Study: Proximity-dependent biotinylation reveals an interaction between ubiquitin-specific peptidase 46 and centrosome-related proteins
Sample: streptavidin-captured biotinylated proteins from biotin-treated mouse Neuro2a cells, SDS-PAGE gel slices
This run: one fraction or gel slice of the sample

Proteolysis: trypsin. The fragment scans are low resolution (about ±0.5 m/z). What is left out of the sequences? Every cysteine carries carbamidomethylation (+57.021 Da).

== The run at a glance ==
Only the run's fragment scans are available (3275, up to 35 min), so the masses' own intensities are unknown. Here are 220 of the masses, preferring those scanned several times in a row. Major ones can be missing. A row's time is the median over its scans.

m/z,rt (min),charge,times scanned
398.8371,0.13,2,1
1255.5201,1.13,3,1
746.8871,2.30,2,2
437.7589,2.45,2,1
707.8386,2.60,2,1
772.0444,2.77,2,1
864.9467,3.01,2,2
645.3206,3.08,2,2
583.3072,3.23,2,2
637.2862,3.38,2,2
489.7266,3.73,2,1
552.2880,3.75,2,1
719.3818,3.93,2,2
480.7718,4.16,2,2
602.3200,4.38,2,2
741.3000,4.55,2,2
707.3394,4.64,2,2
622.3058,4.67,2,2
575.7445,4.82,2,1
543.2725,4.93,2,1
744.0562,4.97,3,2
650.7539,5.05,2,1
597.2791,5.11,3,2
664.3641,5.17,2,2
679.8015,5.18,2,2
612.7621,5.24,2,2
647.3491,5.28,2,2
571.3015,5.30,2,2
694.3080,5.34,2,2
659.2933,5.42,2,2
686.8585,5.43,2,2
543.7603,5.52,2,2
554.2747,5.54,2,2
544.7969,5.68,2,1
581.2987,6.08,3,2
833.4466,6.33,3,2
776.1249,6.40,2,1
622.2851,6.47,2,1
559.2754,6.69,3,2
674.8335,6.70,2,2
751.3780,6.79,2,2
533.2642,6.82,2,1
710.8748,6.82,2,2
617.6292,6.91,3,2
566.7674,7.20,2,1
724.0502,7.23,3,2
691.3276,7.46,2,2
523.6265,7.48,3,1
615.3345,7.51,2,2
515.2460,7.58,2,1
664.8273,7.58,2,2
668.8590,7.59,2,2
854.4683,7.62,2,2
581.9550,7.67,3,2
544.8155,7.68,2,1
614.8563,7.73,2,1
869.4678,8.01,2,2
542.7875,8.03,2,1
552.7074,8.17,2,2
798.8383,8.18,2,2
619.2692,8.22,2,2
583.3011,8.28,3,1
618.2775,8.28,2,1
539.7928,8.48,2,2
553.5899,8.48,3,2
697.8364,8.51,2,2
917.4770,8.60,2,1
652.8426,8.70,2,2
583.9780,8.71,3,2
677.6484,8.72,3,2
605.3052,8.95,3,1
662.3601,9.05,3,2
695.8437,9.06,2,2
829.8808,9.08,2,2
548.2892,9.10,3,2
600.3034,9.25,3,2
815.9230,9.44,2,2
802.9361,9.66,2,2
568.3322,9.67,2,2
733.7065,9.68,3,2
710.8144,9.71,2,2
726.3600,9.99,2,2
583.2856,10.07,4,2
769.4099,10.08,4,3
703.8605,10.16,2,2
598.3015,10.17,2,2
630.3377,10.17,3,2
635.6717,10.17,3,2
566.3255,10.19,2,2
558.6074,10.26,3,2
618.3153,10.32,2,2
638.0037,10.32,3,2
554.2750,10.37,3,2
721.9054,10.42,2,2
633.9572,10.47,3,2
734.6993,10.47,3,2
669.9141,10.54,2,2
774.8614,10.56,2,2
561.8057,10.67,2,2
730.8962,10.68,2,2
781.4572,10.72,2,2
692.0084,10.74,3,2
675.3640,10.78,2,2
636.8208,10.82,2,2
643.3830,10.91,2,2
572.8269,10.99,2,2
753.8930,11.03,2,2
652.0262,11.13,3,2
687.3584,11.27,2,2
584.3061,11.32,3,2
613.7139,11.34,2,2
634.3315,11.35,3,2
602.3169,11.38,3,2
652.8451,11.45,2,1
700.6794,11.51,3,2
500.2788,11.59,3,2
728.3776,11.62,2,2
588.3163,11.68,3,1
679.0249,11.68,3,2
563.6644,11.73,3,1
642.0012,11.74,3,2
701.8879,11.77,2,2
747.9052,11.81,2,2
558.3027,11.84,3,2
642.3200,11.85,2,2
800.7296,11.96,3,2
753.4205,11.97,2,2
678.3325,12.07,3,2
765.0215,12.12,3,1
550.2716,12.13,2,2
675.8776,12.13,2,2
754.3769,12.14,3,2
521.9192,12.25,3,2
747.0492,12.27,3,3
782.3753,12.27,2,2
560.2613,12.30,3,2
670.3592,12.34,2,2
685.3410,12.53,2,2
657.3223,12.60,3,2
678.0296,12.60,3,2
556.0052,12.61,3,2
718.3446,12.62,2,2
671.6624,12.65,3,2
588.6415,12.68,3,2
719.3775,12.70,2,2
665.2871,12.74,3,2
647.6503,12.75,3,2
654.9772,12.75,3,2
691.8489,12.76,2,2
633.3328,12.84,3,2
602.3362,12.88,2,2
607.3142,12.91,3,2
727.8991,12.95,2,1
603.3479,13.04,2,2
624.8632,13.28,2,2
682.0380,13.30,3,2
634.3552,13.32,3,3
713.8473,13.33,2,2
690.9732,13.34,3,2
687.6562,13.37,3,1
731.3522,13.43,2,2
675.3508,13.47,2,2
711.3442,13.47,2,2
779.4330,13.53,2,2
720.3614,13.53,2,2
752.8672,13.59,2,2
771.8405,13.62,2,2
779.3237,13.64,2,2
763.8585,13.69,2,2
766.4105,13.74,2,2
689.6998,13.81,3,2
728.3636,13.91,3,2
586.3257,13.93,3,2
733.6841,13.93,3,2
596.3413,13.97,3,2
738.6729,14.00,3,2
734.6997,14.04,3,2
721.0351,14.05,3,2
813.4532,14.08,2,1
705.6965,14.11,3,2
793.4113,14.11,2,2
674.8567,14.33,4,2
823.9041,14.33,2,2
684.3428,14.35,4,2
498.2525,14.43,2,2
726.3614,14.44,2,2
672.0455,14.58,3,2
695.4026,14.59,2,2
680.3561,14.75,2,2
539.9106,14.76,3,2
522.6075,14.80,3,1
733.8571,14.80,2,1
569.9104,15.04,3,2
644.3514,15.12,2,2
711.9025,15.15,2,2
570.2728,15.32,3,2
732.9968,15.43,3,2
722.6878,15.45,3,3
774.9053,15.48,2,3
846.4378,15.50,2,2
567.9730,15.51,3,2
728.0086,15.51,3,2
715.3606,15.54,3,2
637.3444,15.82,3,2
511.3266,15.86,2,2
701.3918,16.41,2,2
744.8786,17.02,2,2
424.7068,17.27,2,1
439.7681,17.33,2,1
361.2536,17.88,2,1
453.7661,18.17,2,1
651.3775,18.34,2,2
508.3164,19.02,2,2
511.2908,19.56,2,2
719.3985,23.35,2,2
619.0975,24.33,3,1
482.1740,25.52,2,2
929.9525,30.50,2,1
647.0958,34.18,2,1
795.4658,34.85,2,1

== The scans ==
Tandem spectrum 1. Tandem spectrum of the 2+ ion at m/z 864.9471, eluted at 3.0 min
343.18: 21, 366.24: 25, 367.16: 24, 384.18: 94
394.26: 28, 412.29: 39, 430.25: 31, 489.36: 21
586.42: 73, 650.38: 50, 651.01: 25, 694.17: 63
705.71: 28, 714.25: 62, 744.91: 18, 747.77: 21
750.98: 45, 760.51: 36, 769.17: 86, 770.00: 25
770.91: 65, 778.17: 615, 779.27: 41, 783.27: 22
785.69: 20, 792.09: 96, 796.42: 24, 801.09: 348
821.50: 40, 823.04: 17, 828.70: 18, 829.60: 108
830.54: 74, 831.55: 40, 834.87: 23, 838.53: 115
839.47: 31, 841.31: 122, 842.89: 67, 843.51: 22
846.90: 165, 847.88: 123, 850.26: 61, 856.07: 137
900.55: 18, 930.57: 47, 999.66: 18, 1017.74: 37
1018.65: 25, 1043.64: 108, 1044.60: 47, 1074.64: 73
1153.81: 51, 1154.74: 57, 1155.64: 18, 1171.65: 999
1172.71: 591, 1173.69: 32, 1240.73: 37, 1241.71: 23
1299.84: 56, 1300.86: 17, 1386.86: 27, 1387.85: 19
Fragment annotation: 489.36 -> y(5), 829.60 -> y(8), 930.57 -> y(9), 1017.74 -> y(10), 1074.64 -> y(11), 1171.65 -> y(12), 586.42 -> y(12)^2, 1299.84 -> y(13), 1386.86 -> y(14), 778.17 -> y(16)^2, 821.50 -> y(17)^2, 343.18 -> b(4), 430.25 -> b(5), 900.55 -> b(10), 1240.73 -> b(13), 792.09 -> b(17)^2, 999.66 -> y(10)-18, 1153.81 -> y(12)-18, 1154.74 -> y(12)-17, 769.17 -> y(16)-18^2, 412.29 -> b(5)-18, 856.07 -> precursor-18^2, 830.54 -> y(8) isotope, 1018.65 -> y(10) isotope, 1155.64 -> y(12)-17 isotope, 1172.71 -> y(12) isotope, 1241.71 -> b(13) isotope, 1300.86 -> y(13) isotope, 1387.85 -> y(14) isotope
Best match: SSPASKPGSTPSRPSSAK [0.99]
Protein: Microtubule-associated protein RP/EB family member 2 (Mapre2, Q8R001)

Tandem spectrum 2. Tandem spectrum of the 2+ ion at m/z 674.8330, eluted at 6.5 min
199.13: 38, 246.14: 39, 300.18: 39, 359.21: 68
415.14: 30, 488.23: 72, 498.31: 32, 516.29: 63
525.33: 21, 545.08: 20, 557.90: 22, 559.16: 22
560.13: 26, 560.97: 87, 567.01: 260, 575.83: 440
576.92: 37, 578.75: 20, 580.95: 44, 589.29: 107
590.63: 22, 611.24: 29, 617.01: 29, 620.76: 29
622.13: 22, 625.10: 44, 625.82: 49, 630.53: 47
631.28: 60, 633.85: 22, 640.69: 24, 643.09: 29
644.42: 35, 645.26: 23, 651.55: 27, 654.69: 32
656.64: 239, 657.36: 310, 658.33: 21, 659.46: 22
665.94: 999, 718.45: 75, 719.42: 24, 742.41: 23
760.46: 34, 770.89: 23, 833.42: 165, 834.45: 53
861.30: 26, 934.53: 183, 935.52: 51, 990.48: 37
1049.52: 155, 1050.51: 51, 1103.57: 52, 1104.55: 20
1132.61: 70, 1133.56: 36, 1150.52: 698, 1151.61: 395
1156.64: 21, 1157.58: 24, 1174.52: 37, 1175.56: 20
Fragment annotation: 246.14 -> y(2), 359.21 -> y(3), 589.29 -> y(5), 718.45 -> y(6), 833.42 -> y(7), 934.53 -> y(8), 1049.52 -> y(9), 525.33 -> y(9)^2, 1150.52 -> y(10), 575.83 -> y(10)^2, 199.13 -> b(2), 300.18 -> b(3), 415.14 -> b(4), 516.29 -> b(5), 631.28 -> b(6), 760.46 -> b(7), 861.30 -> b(8), 990.48 -> b(9), 1103.57 -> b(10), 1174.52 -> b(11), 1132.61 -> y(10)-18, 567.01 -> y(10)-18^2, 498.31 -> b(5)-18, 742.41 -> b(7)-18, 1156.64 -> b(11)-18, 665.94 -> precursor-18^2, 719.42 -> y(6) isotope, 834.45 -> y(7) isotope, 935.52 -> y(8) isotope, 1050.51 -> y(9) isotope, 1104.55 -> b(10) isotope, 1151.61 -> y(10) isotope, 1175.56 -> b(11) isotope
Best match: VVTDTDETELAR [0.99]
Protein: Eukaryotic translation initiation factor 2 subunit 1 (Eif2s1, Q6ZWX6)

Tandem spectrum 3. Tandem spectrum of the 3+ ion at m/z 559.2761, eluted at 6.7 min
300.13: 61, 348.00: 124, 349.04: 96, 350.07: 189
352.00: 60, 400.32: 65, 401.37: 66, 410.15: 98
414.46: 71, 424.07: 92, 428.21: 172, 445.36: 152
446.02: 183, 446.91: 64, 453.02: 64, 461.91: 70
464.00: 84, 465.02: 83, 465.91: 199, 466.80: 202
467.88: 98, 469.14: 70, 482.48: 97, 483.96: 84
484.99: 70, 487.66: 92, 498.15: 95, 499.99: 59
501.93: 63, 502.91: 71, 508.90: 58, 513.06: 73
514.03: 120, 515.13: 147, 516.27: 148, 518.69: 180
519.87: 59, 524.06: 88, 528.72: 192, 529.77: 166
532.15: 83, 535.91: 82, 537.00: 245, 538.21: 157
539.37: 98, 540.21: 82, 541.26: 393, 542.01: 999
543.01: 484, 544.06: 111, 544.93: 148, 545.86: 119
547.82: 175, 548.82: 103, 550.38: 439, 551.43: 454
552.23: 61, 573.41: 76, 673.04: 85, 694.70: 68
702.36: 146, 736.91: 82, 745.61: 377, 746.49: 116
Fragment annotation: 445.36 -> y(5), 702.36 -> y(7), 745.61 -> y(14)^2, 424.07 -> b(8)^2, 673.04 -> b(12)^2
Best match: SVTNEDVTQEQLGGAK [0.90]
Protein: Propionyl-CoA carboxylase beta chain, mitochondrial (Pccb, Q99MN9)

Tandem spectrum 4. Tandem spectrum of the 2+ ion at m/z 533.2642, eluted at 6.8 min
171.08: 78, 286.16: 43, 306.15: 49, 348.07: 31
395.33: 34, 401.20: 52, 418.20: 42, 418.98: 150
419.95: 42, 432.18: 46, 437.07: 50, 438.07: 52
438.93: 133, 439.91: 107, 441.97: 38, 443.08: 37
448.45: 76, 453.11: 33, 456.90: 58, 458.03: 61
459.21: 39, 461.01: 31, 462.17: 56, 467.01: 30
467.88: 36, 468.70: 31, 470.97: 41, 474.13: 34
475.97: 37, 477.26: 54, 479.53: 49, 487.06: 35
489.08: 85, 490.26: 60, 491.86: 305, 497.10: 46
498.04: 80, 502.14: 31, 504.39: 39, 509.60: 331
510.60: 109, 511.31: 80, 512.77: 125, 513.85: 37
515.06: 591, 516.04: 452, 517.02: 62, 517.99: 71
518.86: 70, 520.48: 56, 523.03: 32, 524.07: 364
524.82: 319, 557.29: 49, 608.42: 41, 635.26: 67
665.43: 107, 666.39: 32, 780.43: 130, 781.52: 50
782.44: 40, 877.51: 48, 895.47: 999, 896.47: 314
Fragment annotation: 395.33 -> y(3), 509.60 -> y(4), 608.42 -> y(5), 665.43 -> y(6), 780.43 -> y(7), 895.47 -> y(8), 171.08 -> b(2), 286.16 -> b(3), 401.20 -> b(4), 557.29 -> b(6), 877.51 -> y(8)-18, 489.08 -> y(9)-18^2, 524.07 -> precursor-18^2, 510.60 -> y(4) isotope, 666.39 -> y(6) isotope, 781.52 -> y(7) isotope, 896.47 -> y(8) isotope
Best match: AVDDGVNTFK [0.99]
Protein: T-complex protein 1 subunit theta (Cct8, P42932)

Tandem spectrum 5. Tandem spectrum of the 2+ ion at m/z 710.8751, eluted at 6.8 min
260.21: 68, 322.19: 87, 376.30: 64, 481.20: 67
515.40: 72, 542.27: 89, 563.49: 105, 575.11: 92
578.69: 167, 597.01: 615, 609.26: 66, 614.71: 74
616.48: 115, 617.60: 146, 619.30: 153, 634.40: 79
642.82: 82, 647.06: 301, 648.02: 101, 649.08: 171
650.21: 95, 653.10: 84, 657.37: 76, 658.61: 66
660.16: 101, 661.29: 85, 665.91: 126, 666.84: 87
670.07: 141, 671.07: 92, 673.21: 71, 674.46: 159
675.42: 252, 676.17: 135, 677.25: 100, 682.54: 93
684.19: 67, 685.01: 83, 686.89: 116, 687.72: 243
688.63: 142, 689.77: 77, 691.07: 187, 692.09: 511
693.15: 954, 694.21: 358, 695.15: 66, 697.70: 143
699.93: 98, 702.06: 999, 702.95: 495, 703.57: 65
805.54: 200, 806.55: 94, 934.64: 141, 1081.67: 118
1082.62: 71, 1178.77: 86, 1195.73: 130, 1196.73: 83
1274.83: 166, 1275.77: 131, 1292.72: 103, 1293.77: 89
Fragment annotation: 260.21 -> y(2), 805.54 -> y(8), 934.64 -> y(9), 1081.67 -> y(10), 1195.73 -> y(11), 1292.72 -> y(12), 647.06 -> y(12)^2, 616.48 -> b(5), 1274.83 -> b(12), 702.06 -> precursor-18^2, 806.55 -> y(8) isotope, 1082.62 -> y(10) isotope, 1196.73 -> y(11) isotope, 1293.77 -> y(12) isotope
Best match: KPNFEVGSSSQLK [0.99]
Protein: Anamorsin (Ciapin1, Q8WTY4)

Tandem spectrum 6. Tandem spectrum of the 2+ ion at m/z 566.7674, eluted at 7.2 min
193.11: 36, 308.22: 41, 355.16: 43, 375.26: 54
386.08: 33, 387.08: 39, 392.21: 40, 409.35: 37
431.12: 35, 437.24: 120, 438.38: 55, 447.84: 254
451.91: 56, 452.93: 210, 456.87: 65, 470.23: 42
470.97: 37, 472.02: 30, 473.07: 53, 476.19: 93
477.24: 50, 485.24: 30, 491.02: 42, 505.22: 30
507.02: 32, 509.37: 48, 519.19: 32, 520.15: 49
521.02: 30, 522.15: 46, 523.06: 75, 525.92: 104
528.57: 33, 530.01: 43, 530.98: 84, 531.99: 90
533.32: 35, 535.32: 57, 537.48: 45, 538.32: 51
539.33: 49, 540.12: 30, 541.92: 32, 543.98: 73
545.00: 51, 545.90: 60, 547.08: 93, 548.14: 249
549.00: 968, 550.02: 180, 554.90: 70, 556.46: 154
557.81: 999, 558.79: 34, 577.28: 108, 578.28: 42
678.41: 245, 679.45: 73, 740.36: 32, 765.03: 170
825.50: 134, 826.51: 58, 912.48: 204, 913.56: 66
Fragment annotation: 375.26 -> y(3), 476.19 -> y(4), 577.28 -> y(5), 678.41 -> y(6), 825.50 -> y(7), 912.48 -> y(8), 308.22 -> b(3), 447.84 -> y(8)-18^2, 437.24 -> b(4)-18, 740.36 -> b(7)-18, 193.11 -> a(2), 557.81 -> precursor-18^2, 578.28 -> y(5) isotope, 679.45 -> y(6) isotope, 826.51 -> y(7) isotope, 913.56 -> y(8) isotope
Best match: GYSFTTTAER [0.99]
Protein: Actin, cytoplasmic 2 (Actg1, P63260) (or a close relative)

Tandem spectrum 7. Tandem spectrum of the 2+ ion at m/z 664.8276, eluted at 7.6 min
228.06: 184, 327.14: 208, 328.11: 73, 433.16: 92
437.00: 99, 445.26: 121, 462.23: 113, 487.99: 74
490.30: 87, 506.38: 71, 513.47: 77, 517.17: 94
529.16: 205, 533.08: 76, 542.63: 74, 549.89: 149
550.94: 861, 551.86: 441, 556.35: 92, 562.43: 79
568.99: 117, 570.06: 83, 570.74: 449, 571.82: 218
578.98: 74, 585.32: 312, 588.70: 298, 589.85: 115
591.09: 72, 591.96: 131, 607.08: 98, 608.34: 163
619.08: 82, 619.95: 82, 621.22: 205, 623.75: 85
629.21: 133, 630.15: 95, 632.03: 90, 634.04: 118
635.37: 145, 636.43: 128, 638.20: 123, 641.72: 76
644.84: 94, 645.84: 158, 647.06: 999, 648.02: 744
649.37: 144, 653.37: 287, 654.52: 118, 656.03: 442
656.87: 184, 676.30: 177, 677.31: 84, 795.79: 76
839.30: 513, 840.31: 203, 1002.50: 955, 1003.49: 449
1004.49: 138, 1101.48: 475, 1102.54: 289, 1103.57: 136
Fragment annotation: 433.16 -> y(5), 562.43 -> y(6), 676.30 -> y(7), 839.30 -> y(8), 1002.50 -> y(9), 1101.48 -> y(10), 608.34 -> y(11)^2, 228.06 -> b(2), 327.14 -> b(3), 490.30 -> b(4), 653.37 -> b(5), 635.37 -> b(5)-18, 462.23 -> a(4), 656.03 -> precursor-18^2, 654.52 -> b(5) isotope, 677.31 -> y(7) isotope, 840.31 -> y(8) isotope, 1003.49 -> y(9) isotope, 1102.54 -> y(10) isotope
Best match: INVYYNEATGGK [0.99]
Protein: Tubulin beta-4B chain (Tubb4b, P68372)

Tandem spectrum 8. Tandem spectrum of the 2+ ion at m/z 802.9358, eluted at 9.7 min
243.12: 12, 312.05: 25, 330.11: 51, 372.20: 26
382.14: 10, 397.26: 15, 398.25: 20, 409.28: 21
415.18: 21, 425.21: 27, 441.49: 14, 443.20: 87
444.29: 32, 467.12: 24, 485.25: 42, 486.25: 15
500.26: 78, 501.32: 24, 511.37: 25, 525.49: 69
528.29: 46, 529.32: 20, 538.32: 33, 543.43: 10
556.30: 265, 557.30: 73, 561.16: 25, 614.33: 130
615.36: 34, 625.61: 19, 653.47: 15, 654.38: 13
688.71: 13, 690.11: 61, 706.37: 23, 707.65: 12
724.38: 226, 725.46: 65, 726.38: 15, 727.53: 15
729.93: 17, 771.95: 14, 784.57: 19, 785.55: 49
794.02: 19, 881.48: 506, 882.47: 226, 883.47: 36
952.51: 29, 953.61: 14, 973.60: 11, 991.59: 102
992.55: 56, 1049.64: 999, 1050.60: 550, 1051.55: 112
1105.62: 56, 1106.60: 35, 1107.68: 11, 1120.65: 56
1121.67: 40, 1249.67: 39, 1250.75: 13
Fragment annotation: 500.26 -> y(4), 614.33 -> y(5), 881.48 -> y(8), 952.51 -> y(9), 1049.64 -> y(10), 525.49 -> y(10)^2, 1120.65 -> y(11), 1249.67 -> y(12), 690.11 -> y(13)^2, 485.25 -> b(4), 556.30 -> b(5), 724.38 -> b(7), 991.59 -> b(10), 1105.62 -> b(11), 467.12 -> b(4)-18, 538.32 -> b(5)-18, 706.37 -> b(7)-18, 528.29 -> a(5), 486.25 -> b(4) isotope, 501.32 -> y(4) isotope, 557.30 -> b(5) isotope, 615.36 -> y(5) isotope, 725.46 -> b(7) isotope, 882.47 -> y(8) isotope, 953.61 -> y(9) isotope, 992.55 -> b(10) isotope, 1050.60 -> y(10) isotope, 1106.60 -> b(11) isotope, 1121.67 -> y(11) isotope, 1250.75 -> y(12) isotope
Best match: IIEEAPAPGINPEVR [0.99]
Protein: Methylcrotonoyl-CoA carboxylase subunit alpha, mitochondrial (Mccc1, Q99MR8)

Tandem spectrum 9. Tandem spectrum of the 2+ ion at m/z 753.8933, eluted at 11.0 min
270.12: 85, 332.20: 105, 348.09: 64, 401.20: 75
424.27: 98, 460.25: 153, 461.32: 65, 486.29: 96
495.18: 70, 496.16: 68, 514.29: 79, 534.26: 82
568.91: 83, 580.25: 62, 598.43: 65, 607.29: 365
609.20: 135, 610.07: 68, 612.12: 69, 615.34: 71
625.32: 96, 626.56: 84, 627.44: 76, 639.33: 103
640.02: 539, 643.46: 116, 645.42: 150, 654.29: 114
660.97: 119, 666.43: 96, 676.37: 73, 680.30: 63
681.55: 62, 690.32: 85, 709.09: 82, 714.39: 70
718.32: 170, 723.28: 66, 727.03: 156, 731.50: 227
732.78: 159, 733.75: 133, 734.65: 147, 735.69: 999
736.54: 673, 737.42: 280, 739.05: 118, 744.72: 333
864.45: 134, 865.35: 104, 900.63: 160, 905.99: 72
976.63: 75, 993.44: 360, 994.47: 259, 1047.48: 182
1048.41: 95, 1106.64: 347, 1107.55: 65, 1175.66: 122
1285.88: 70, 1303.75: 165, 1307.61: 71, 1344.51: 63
Fragment annotation: 332.20 -> y(3), 460.25 -> y(4), 607.29 -> y(5), 735.69 -> y(6), 864.45 -> y(7), 993.44 -> y(8), 1106.64 -> y(9), 401.20 -> b(4), 514.29 -> b(5), 643.46 -> b(6), 900.63 -> b(8), 1047.48 -> b(9), 1175.66 -> b(10), 1303.75 -> b(11), 718.32 -> y(6)-17, 976.63 -> y(8)-17, 270.12 -> b(3)-18, 625.32 -> b(6)-18, 1285.88 -> b(11)-18, 486.29 -> a(5), 615.34 -> a(6), 744.72 -> precursor-18^2, 461.32 -> y(4) isotope, 994.47 -> y(8) isotope, 1048.41 -> b(9) isotope, 1107.55 -> y(9) isotope
Best match: ISSLLEEQFQQGK [0.99]
Protein: Small ribosomal subunit protein eS8 (Rps8, P62242)

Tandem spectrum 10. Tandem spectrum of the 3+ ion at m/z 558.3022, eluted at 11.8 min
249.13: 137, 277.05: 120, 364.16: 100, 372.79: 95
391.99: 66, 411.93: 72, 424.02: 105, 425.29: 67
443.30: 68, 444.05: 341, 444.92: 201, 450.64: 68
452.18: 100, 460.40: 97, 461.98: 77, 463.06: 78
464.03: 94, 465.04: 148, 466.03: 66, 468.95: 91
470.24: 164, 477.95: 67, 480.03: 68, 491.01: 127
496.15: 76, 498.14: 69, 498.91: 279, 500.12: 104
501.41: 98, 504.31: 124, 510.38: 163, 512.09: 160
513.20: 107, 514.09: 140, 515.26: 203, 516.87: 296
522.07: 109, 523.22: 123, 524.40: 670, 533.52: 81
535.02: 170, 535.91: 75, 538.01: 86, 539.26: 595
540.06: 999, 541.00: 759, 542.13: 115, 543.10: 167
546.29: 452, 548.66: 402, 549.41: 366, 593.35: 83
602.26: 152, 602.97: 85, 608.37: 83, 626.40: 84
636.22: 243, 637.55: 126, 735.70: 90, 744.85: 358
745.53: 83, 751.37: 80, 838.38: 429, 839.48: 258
Fragment annotation: 535.02 -> y(4), 636.22 -> y(5), 411.93 -> y(7)^2, 524.40 -> y(9)^2, 602.26 -> y(11)^2, 744.85 -> y(14)^2, 470.24 -> b(5), 626.40 -> b(7), 452.18 -> b(5)-18, 608.37 -> b(7)-18, 535.91 -> y(4) isotope
Best match: AITIAGVPQSVTECVK [0.99]
Protein: Poly(rC)-binding protein 1 (Pcbp1, P60335)

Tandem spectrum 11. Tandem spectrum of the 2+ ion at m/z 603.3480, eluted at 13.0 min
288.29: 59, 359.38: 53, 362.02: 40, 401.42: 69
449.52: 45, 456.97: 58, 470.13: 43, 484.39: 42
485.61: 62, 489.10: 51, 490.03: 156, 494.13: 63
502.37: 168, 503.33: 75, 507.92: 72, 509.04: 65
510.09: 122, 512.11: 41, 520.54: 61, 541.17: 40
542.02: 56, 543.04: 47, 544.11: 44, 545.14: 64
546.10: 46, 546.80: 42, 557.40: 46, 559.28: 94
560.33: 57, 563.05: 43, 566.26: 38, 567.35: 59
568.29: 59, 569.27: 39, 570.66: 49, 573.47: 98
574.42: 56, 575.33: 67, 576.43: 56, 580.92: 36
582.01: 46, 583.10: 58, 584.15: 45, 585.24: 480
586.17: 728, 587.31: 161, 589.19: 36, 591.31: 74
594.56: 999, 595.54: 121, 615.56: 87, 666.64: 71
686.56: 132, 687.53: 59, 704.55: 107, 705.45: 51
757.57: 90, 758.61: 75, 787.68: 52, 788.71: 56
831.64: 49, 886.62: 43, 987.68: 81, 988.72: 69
Fragment annotation: 288.29 -> y(2), 401.42 -> y(3), 615.56 -> y(5), 686.56 -> y(6), 757.57 -> y(7), 886.62 -> y(8), 987.68 -> y(9), 591.31 -> b(6), 704.55 -> b(7), 484.39 -> y(4)-18, 573.47 -> b(6)-18, 502.37 -> y(4) or b(5)-18, 594.56 -> precursor-18^2, 687.53 -> y(6) isotope, 705.45 -> b(7) isotope
Best match: FATEAAITILR [0.99]
Protein: T-complex protein 1 subunit alpha (Tcp1, P11983)

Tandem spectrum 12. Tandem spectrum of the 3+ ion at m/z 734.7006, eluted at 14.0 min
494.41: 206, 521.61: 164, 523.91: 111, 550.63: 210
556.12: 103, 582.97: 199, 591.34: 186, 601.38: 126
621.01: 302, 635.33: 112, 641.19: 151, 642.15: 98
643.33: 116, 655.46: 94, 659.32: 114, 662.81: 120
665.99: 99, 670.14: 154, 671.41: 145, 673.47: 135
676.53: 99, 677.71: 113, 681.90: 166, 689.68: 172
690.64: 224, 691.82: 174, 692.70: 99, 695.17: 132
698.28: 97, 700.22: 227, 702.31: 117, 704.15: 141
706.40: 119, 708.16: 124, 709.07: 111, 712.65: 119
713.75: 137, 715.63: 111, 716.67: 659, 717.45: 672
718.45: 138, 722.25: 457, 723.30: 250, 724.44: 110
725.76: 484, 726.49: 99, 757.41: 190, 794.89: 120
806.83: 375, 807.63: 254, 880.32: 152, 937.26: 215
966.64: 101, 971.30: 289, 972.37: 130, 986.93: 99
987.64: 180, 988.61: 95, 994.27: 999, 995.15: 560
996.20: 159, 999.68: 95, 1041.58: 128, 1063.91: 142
Fragment annotation: 806.83 -> y(14)^2, 880.32 -> y(15)^2, 937.26 -> y(16)^2, 994.27 -> y(17)^2, 591.34 -> b(5), 494.41 -> b(9)^2 or y(8)^2, 987.64 -> y(8) or b(9)
Best match: SQNNFVAILDLPEGEHQYK [0.95]
Protein: 5'-AMP-activated protein kinase subunit beta-1 (Prkab1, Q9R078)

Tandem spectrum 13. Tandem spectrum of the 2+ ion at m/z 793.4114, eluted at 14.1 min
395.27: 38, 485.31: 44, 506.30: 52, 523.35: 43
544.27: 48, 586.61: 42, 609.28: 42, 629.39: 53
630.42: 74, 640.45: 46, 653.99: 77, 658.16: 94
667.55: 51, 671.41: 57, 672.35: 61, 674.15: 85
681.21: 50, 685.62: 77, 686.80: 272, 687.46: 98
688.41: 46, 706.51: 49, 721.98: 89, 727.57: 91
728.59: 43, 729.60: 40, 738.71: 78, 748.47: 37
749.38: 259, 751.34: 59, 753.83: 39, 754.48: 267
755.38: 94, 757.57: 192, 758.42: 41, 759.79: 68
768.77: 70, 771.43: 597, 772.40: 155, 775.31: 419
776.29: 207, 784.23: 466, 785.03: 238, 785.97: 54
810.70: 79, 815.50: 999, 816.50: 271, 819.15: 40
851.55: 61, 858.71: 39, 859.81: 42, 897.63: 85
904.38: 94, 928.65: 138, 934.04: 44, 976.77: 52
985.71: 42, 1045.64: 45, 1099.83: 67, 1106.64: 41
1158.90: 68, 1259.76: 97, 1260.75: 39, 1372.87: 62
Fragment annotation: 506.30 -> y(4), 815.50 -> y(7), 928.65 -> y(8), 1099.83 -> y(10), 1259.76 -> y(11), 1372.87 -> y(12), 686.80 -> y(12)^2, 544.27 -> b(5), 658.16 -> b(6), 771.43 -> b(7), 727.57 -> y(13)-18^2, 640.45 -> b(6)-18, 754.48 -> b(7)-17, 851.55 -> b(8)-17, 784.23 -> precursor-18^2, 755.38 -> b(7)-17 isotope, 772.40 -> b(7) isotope, 816.50 -> y(7) isotope, 1260.75 -> y(11) isotope
Best match: NVLCGNIPPDLFAR [0.99]
Protein: Transcription elongation factor A protein 1 (Tcea1, P10711)

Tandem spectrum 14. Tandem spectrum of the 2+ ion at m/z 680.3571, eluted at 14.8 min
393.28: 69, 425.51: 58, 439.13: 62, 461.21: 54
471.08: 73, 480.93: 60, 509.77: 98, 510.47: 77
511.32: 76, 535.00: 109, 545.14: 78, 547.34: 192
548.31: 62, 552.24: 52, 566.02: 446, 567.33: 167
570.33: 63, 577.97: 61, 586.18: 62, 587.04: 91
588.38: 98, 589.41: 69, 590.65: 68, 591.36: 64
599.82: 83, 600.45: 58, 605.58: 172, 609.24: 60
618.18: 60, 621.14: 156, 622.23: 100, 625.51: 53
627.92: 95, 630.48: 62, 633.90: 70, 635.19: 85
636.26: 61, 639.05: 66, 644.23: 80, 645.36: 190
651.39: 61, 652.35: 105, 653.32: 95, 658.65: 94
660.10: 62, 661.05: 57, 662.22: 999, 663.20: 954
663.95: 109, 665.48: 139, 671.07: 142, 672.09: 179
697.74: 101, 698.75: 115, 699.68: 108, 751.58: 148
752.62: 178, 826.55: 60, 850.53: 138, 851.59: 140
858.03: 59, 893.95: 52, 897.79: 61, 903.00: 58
Fragment annotation: 588.38 -> y(4), 751.58 -> y(5), 850.53 -> y(6), 439.13 -> b(4), 609.24 -> b(6), 570.33 -> y(4)-18, 591.36 -> b(6)-18
Best match: [Gln->pyro-Glu]-QVLDAVYYLHR [0.95]
Protein: Calcium/calmodulin-dependent protein kinase type 1D (Camk1d, Q8BW96)

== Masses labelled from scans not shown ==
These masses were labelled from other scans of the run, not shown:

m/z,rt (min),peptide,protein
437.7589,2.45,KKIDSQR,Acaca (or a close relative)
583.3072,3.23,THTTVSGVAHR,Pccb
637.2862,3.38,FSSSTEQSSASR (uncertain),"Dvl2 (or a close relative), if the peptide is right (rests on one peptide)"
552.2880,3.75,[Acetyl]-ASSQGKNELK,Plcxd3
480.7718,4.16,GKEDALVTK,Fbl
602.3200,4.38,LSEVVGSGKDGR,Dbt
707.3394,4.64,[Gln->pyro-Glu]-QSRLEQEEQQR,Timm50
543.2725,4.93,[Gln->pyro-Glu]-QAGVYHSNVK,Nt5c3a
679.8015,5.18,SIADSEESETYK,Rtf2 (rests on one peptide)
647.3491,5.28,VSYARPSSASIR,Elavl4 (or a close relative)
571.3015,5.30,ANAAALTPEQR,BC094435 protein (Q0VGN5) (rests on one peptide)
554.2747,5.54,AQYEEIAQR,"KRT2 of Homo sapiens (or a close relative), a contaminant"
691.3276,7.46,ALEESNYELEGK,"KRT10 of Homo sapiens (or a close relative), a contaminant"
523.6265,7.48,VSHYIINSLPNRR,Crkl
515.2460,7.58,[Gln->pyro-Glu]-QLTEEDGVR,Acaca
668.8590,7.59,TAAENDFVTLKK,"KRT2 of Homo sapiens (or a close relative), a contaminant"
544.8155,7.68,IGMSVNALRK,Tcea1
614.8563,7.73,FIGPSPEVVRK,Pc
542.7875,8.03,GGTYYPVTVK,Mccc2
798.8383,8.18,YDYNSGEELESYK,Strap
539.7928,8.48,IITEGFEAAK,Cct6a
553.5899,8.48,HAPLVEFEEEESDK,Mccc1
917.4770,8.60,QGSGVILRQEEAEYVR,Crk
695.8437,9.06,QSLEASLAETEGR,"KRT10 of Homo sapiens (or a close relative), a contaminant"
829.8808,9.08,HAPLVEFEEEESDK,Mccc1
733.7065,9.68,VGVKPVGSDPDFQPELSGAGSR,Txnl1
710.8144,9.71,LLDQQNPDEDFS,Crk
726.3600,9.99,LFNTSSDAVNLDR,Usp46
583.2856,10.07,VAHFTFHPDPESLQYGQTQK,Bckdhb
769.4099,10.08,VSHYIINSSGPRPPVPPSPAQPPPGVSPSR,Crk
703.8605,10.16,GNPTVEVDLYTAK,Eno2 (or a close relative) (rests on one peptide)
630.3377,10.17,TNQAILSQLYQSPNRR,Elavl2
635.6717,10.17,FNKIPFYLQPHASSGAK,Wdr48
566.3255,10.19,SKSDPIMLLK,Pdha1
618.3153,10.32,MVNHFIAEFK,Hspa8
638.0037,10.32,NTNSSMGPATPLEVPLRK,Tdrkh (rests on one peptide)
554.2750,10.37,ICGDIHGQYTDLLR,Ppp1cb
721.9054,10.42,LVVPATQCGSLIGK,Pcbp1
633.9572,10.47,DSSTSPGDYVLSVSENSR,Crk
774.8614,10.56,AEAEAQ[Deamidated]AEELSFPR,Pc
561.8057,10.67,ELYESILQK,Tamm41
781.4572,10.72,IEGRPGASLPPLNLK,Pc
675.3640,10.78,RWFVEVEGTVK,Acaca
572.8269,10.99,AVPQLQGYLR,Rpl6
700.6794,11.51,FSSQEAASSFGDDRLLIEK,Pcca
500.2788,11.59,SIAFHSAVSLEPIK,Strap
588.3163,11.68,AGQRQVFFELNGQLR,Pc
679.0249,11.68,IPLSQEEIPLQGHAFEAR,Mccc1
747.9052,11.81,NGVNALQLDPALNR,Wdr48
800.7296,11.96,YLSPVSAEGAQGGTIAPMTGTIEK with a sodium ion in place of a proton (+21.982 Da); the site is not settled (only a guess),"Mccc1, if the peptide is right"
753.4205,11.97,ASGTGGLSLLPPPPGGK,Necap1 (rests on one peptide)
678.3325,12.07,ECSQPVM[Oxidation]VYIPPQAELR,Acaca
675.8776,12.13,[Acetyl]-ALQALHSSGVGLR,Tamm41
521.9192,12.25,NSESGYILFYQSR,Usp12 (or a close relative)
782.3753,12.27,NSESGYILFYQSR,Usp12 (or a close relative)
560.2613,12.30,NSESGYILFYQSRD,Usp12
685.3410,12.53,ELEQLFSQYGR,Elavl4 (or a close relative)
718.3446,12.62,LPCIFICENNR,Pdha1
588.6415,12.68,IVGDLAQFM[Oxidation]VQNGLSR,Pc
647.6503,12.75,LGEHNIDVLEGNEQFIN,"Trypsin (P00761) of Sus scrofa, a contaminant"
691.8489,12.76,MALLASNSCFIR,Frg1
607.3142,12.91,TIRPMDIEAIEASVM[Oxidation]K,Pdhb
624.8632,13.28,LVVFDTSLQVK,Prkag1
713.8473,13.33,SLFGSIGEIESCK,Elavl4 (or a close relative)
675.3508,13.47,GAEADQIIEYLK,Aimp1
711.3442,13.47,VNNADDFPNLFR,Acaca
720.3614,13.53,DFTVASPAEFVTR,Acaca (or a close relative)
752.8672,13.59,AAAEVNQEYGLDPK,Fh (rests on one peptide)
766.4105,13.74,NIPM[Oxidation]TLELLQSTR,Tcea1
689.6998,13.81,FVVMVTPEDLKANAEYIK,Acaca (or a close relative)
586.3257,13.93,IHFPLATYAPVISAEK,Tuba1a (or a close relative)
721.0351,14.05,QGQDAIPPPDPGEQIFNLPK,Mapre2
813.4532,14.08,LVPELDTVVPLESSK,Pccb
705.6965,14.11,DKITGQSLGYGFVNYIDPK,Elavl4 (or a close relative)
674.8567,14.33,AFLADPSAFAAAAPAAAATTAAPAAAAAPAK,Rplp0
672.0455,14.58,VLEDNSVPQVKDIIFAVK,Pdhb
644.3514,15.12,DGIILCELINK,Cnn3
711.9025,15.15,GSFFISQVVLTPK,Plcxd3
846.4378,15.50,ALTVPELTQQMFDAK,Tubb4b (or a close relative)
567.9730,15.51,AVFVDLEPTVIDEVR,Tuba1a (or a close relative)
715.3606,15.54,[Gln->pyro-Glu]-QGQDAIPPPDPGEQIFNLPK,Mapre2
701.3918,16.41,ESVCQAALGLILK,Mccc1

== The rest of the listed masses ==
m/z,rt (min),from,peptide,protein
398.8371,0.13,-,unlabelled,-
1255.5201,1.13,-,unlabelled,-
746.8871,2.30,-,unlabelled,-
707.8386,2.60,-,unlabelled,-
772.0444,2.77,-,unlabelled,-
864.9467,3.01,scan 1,SSPASKPGSTPSRPSSAK,Mapre2
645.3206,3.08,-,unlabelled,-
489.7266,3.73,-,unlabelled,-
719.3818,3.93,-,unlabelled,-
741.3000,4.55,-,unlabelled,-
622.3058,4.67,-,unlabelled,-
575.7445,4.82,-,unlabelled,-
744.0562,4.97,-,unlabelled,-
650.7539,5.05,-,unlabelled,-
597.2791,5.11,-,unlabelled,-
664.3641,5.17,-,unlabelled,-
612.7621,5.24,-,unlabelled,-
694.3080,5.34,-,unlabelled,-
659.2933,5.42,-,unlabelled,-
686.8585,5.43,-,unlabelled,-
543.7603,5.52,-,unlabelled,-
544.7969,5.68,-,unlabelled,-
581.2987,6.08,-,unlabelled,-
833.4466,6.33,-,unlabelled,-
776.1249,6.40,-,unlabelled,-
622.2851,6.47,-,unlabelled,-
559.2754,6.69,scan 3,SVTNEDVTQEQLGGAK,Pccb
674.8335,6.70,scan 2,VVTDTDETELAR,Eif2s1
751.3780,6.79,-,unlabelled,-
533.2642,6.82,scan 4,AVDDGVNTFK,Cct8
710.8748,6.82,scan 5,KPNFEVGSSSQLK,Ciapin1
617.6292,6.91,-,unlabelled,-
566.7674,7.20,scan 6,GYSFTTTAER,Actg1 (or a close relative)
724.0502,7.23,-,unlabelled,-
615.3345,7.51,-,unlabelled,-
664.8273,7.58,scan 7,INVYYNEATGGK,Tubb4b
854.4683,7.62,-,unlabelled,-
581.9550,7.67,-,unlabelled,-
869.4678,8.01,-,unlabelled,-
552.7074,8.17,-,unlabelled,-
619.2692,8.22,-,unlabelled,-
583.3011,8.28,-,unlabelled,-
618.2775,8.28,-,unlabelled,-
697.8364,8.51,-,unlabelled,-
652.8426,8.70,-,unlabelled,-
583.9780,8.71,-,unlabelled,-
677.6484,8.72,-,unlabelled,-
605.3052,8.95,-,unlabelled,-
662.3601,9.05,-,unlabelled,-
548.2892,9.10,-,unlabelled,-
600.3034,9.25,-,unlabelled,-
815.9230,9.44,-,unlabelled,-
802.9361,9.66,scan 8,IIEEAPAPGINPEVR,Mccc1
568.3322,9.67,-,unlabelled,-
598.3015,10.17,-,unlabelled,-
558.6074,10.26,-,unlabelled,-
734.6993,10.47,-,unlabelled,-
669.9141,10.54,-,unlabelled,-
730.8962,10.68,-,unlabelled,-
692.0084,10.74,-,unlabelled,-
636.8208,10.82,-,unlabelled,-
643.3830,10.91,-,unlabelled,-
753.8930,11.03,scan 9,ISSLLEEQFQQGK,Rps8
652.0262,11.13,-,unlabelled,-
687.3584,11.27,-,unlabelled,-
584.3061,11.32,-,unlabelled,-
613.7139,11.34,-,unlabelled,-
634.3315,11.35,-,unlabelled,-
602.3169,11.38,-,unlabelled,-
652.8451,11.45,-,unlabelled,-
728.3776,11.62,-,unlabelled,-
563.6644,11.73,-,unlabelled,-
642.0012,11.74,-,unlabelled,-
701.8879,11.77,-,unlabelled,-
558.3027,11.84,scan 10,AITIAGVPQSVTECVK,Pcbp1
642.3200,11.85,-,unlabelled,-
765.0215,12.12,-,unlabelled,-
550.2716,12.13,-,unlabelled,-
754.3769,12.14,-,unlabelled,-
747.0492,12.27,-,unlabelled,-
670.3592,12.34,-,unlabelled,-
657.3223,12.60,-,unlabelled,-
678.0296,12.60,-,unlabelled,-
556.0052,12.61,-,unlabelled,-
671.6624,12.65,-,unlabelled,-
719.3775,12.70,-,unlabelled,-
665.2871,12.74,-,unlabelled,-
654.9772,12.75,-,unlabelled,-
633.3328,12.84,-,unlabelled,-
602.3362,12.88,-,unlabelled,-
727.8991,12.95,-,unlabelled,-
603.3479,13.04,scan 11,FATEAAITILR,Tcp1
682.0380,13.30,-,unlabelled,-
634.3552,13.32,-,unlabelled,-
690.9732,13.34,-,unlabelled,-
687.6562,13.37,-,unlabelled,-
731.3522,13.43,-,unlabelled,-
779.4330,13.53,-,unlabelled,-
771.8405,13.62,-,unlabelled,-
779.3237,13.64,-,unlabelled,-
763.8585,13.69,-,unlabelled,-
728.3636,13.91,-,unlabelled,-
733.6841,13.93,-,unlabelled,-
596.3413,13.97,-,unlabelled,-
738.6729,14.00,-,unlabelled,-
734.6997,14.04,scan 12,SQNNFVAILDLPEGEHQYK,Prkab1
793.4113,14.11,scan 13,NVLCGNIPPDLFAR,Tcea1
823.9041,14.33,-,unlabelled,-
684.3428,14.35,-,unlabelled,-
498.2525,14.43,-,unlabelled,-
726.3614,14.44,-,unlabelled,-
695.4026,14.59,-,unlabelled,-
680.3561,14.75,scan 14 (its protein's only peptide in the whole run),[Gln->pyro-Glu]-QVLDAVYYLHR,Camk1d (rests on one peptide)
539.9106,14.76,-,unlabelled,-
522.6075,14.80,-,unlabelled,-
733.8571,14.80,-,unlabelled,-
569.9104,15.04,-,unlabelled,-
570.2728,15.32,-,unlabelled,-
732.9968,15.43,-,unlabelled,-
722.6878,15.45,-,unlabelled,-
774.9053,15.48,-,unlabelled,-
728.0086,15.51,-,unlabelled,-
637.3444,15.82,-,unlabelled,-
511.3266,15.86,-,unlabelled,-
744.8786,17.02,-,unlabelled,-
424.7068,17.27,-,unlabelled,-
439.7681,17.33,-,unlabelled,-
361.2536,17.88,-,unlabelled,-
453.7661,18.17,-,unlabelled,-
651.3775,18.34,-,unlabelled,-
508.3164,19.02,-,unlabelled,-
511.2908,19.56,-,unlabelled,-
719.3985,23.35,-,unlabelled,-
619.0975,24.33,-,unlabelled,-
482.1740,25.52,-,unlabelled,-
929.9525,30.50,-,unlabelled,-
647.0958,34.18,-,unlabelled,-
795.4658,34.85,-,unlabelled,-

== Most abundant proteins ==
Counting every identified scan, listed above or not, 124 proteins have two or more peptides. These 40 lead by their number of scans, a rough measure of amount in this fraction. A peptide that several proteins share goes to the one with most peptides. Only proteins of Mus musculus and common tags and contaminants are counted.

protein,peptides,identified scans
"Acetyl-CoA carboxylase 1 (Acaca, Q5SWU9)",48,63
"Pyruvate carboxylase, mitochondrial (Pc, Q05920)",36,54
"Methylcrotonoyl-CoA carboxylase subunit alpha, mitochondrial (Mccc1, Q99MR8)",23,35
"Transcription elongation factor A protein 1 (Tcea1, P10711)",22,28
"Trypsin (P00761, Sus scrofa), a common contaminant",12,27
"Keratin, type I cytoskeletal 10 (KRT10, P13645, Homo sapiens), a common contaminant",14,22
"Propionyl-CoA carboxylase alpha chain, mitochondrial (Pcca, Q91ZA3)",18,21
"Microtubule-associated protein RP/EB family member 2 (Mapre2, Q8R001)",17,21
"Adapter molecule crk (Crk, Q64010)",14,21
"Keratin, type II cytoskeletal 1 (KRT1, P04264, Homo sapiens), a common contaminant",18,20
"ELAV-like protein 4 (Elavl4, Q61701)",14,18
"Aminoacyl tRNA synthase complex-interacting multifunctional protein 1 (Aimp1, P31230)",14,18
"Ubiquitin carboxyl-terminal hydrolase 12 (Usp12, Q9D9M2)",13,18
"Pyruvate dehydrogenase E1 component subunit beta, mitochondrial (Pdhb, Q9D051)",12,18
"Heat shock cognate 71 kDa protein (Hspa8, P63017)",17,17
"Poly(rC)-binding protein 1 (Pcbp1, P60335)",12,17
"Serine/threonine-protein phosphatase PP1-alpha catalytic subunit (Ppp1ca, P62137)",14,16
"Methylcrotonoyl-CoA carboxylase beta chain, mitochondrial (Mccc2, Q3ULD5)",14,15
"Propionyl-CoA carboxylase beta chain, mitochondrial (Pccb, Q99MN9)",11,15
"WD repeat-containing protein 48 (Wdr48, Q8BH57)",11,14
"Eukaryotic translation initiation factor 3 subunit I (Eif3i, Q9QZD9)",10,12
"Mitochondrial import inner membrane translocase subunit TIM50 (Timm50, Q9D880)",9,11
"Nucleophosmin (Npm1, Q61937)",9,11
"Large ribosomal subunit protein uL10 (Rplp0, P14869)",8,11
"Serine-threonine kinase receptor-associated protein (Strap, Q9Z1Z2)",7,10
"Eukaryotic translation initiation factor 2 subunit 1 (Eif2s1, Q6ZWX6)",9,9
"5'-AMP-activated protein kinase subunit gamma-1 (Prkag1, O54950)",8,9
"Elongation factor 1-alpha 1 (Eef1a1, P10126)",7,9
"Calponin-3 (Cnn3, Q9DAW9)",7,9
"T-complex protein 1 subunit theta (Cct8, P42932)",8,8
"HAUS augmin-like complex subunit 7 (Haus7, Q8BKT8)",7,8
"Pyruvate dehydrogenase E1 component subunit alpha, somatic form, mitochondrial (Pdha1, P35486)",7,8
"Keratin, type II cytoskeletal 2 epidermal (KRT2, P35908, Homo sapiens), a common contaminant",7,8
"Elongation factor 1-delta (Eef1d, P57776)",6,8
"E3 ubiquitin-protein ligase RING2 (Rnf2, Q9CQJ4)",5,8
"Thioredoxin-like protein 1 (Txnl1, Q8CDN6)",7,7
"Keratin, type I cytoskeletal 9 (KRT9, P35527, Homo sapiens), a common contaminant",7,7
"Tubulin beta-4B chain (Tubb4b, P68372)",6,7
"Ubiquitin carboxyl-terminal hydrolase 46 (Usp46, P62069)",6,7
"2-oxoisovalerate dehydrogenase subunit beta, mitochondrial (Bckdhb, Q6P3A8)",5,7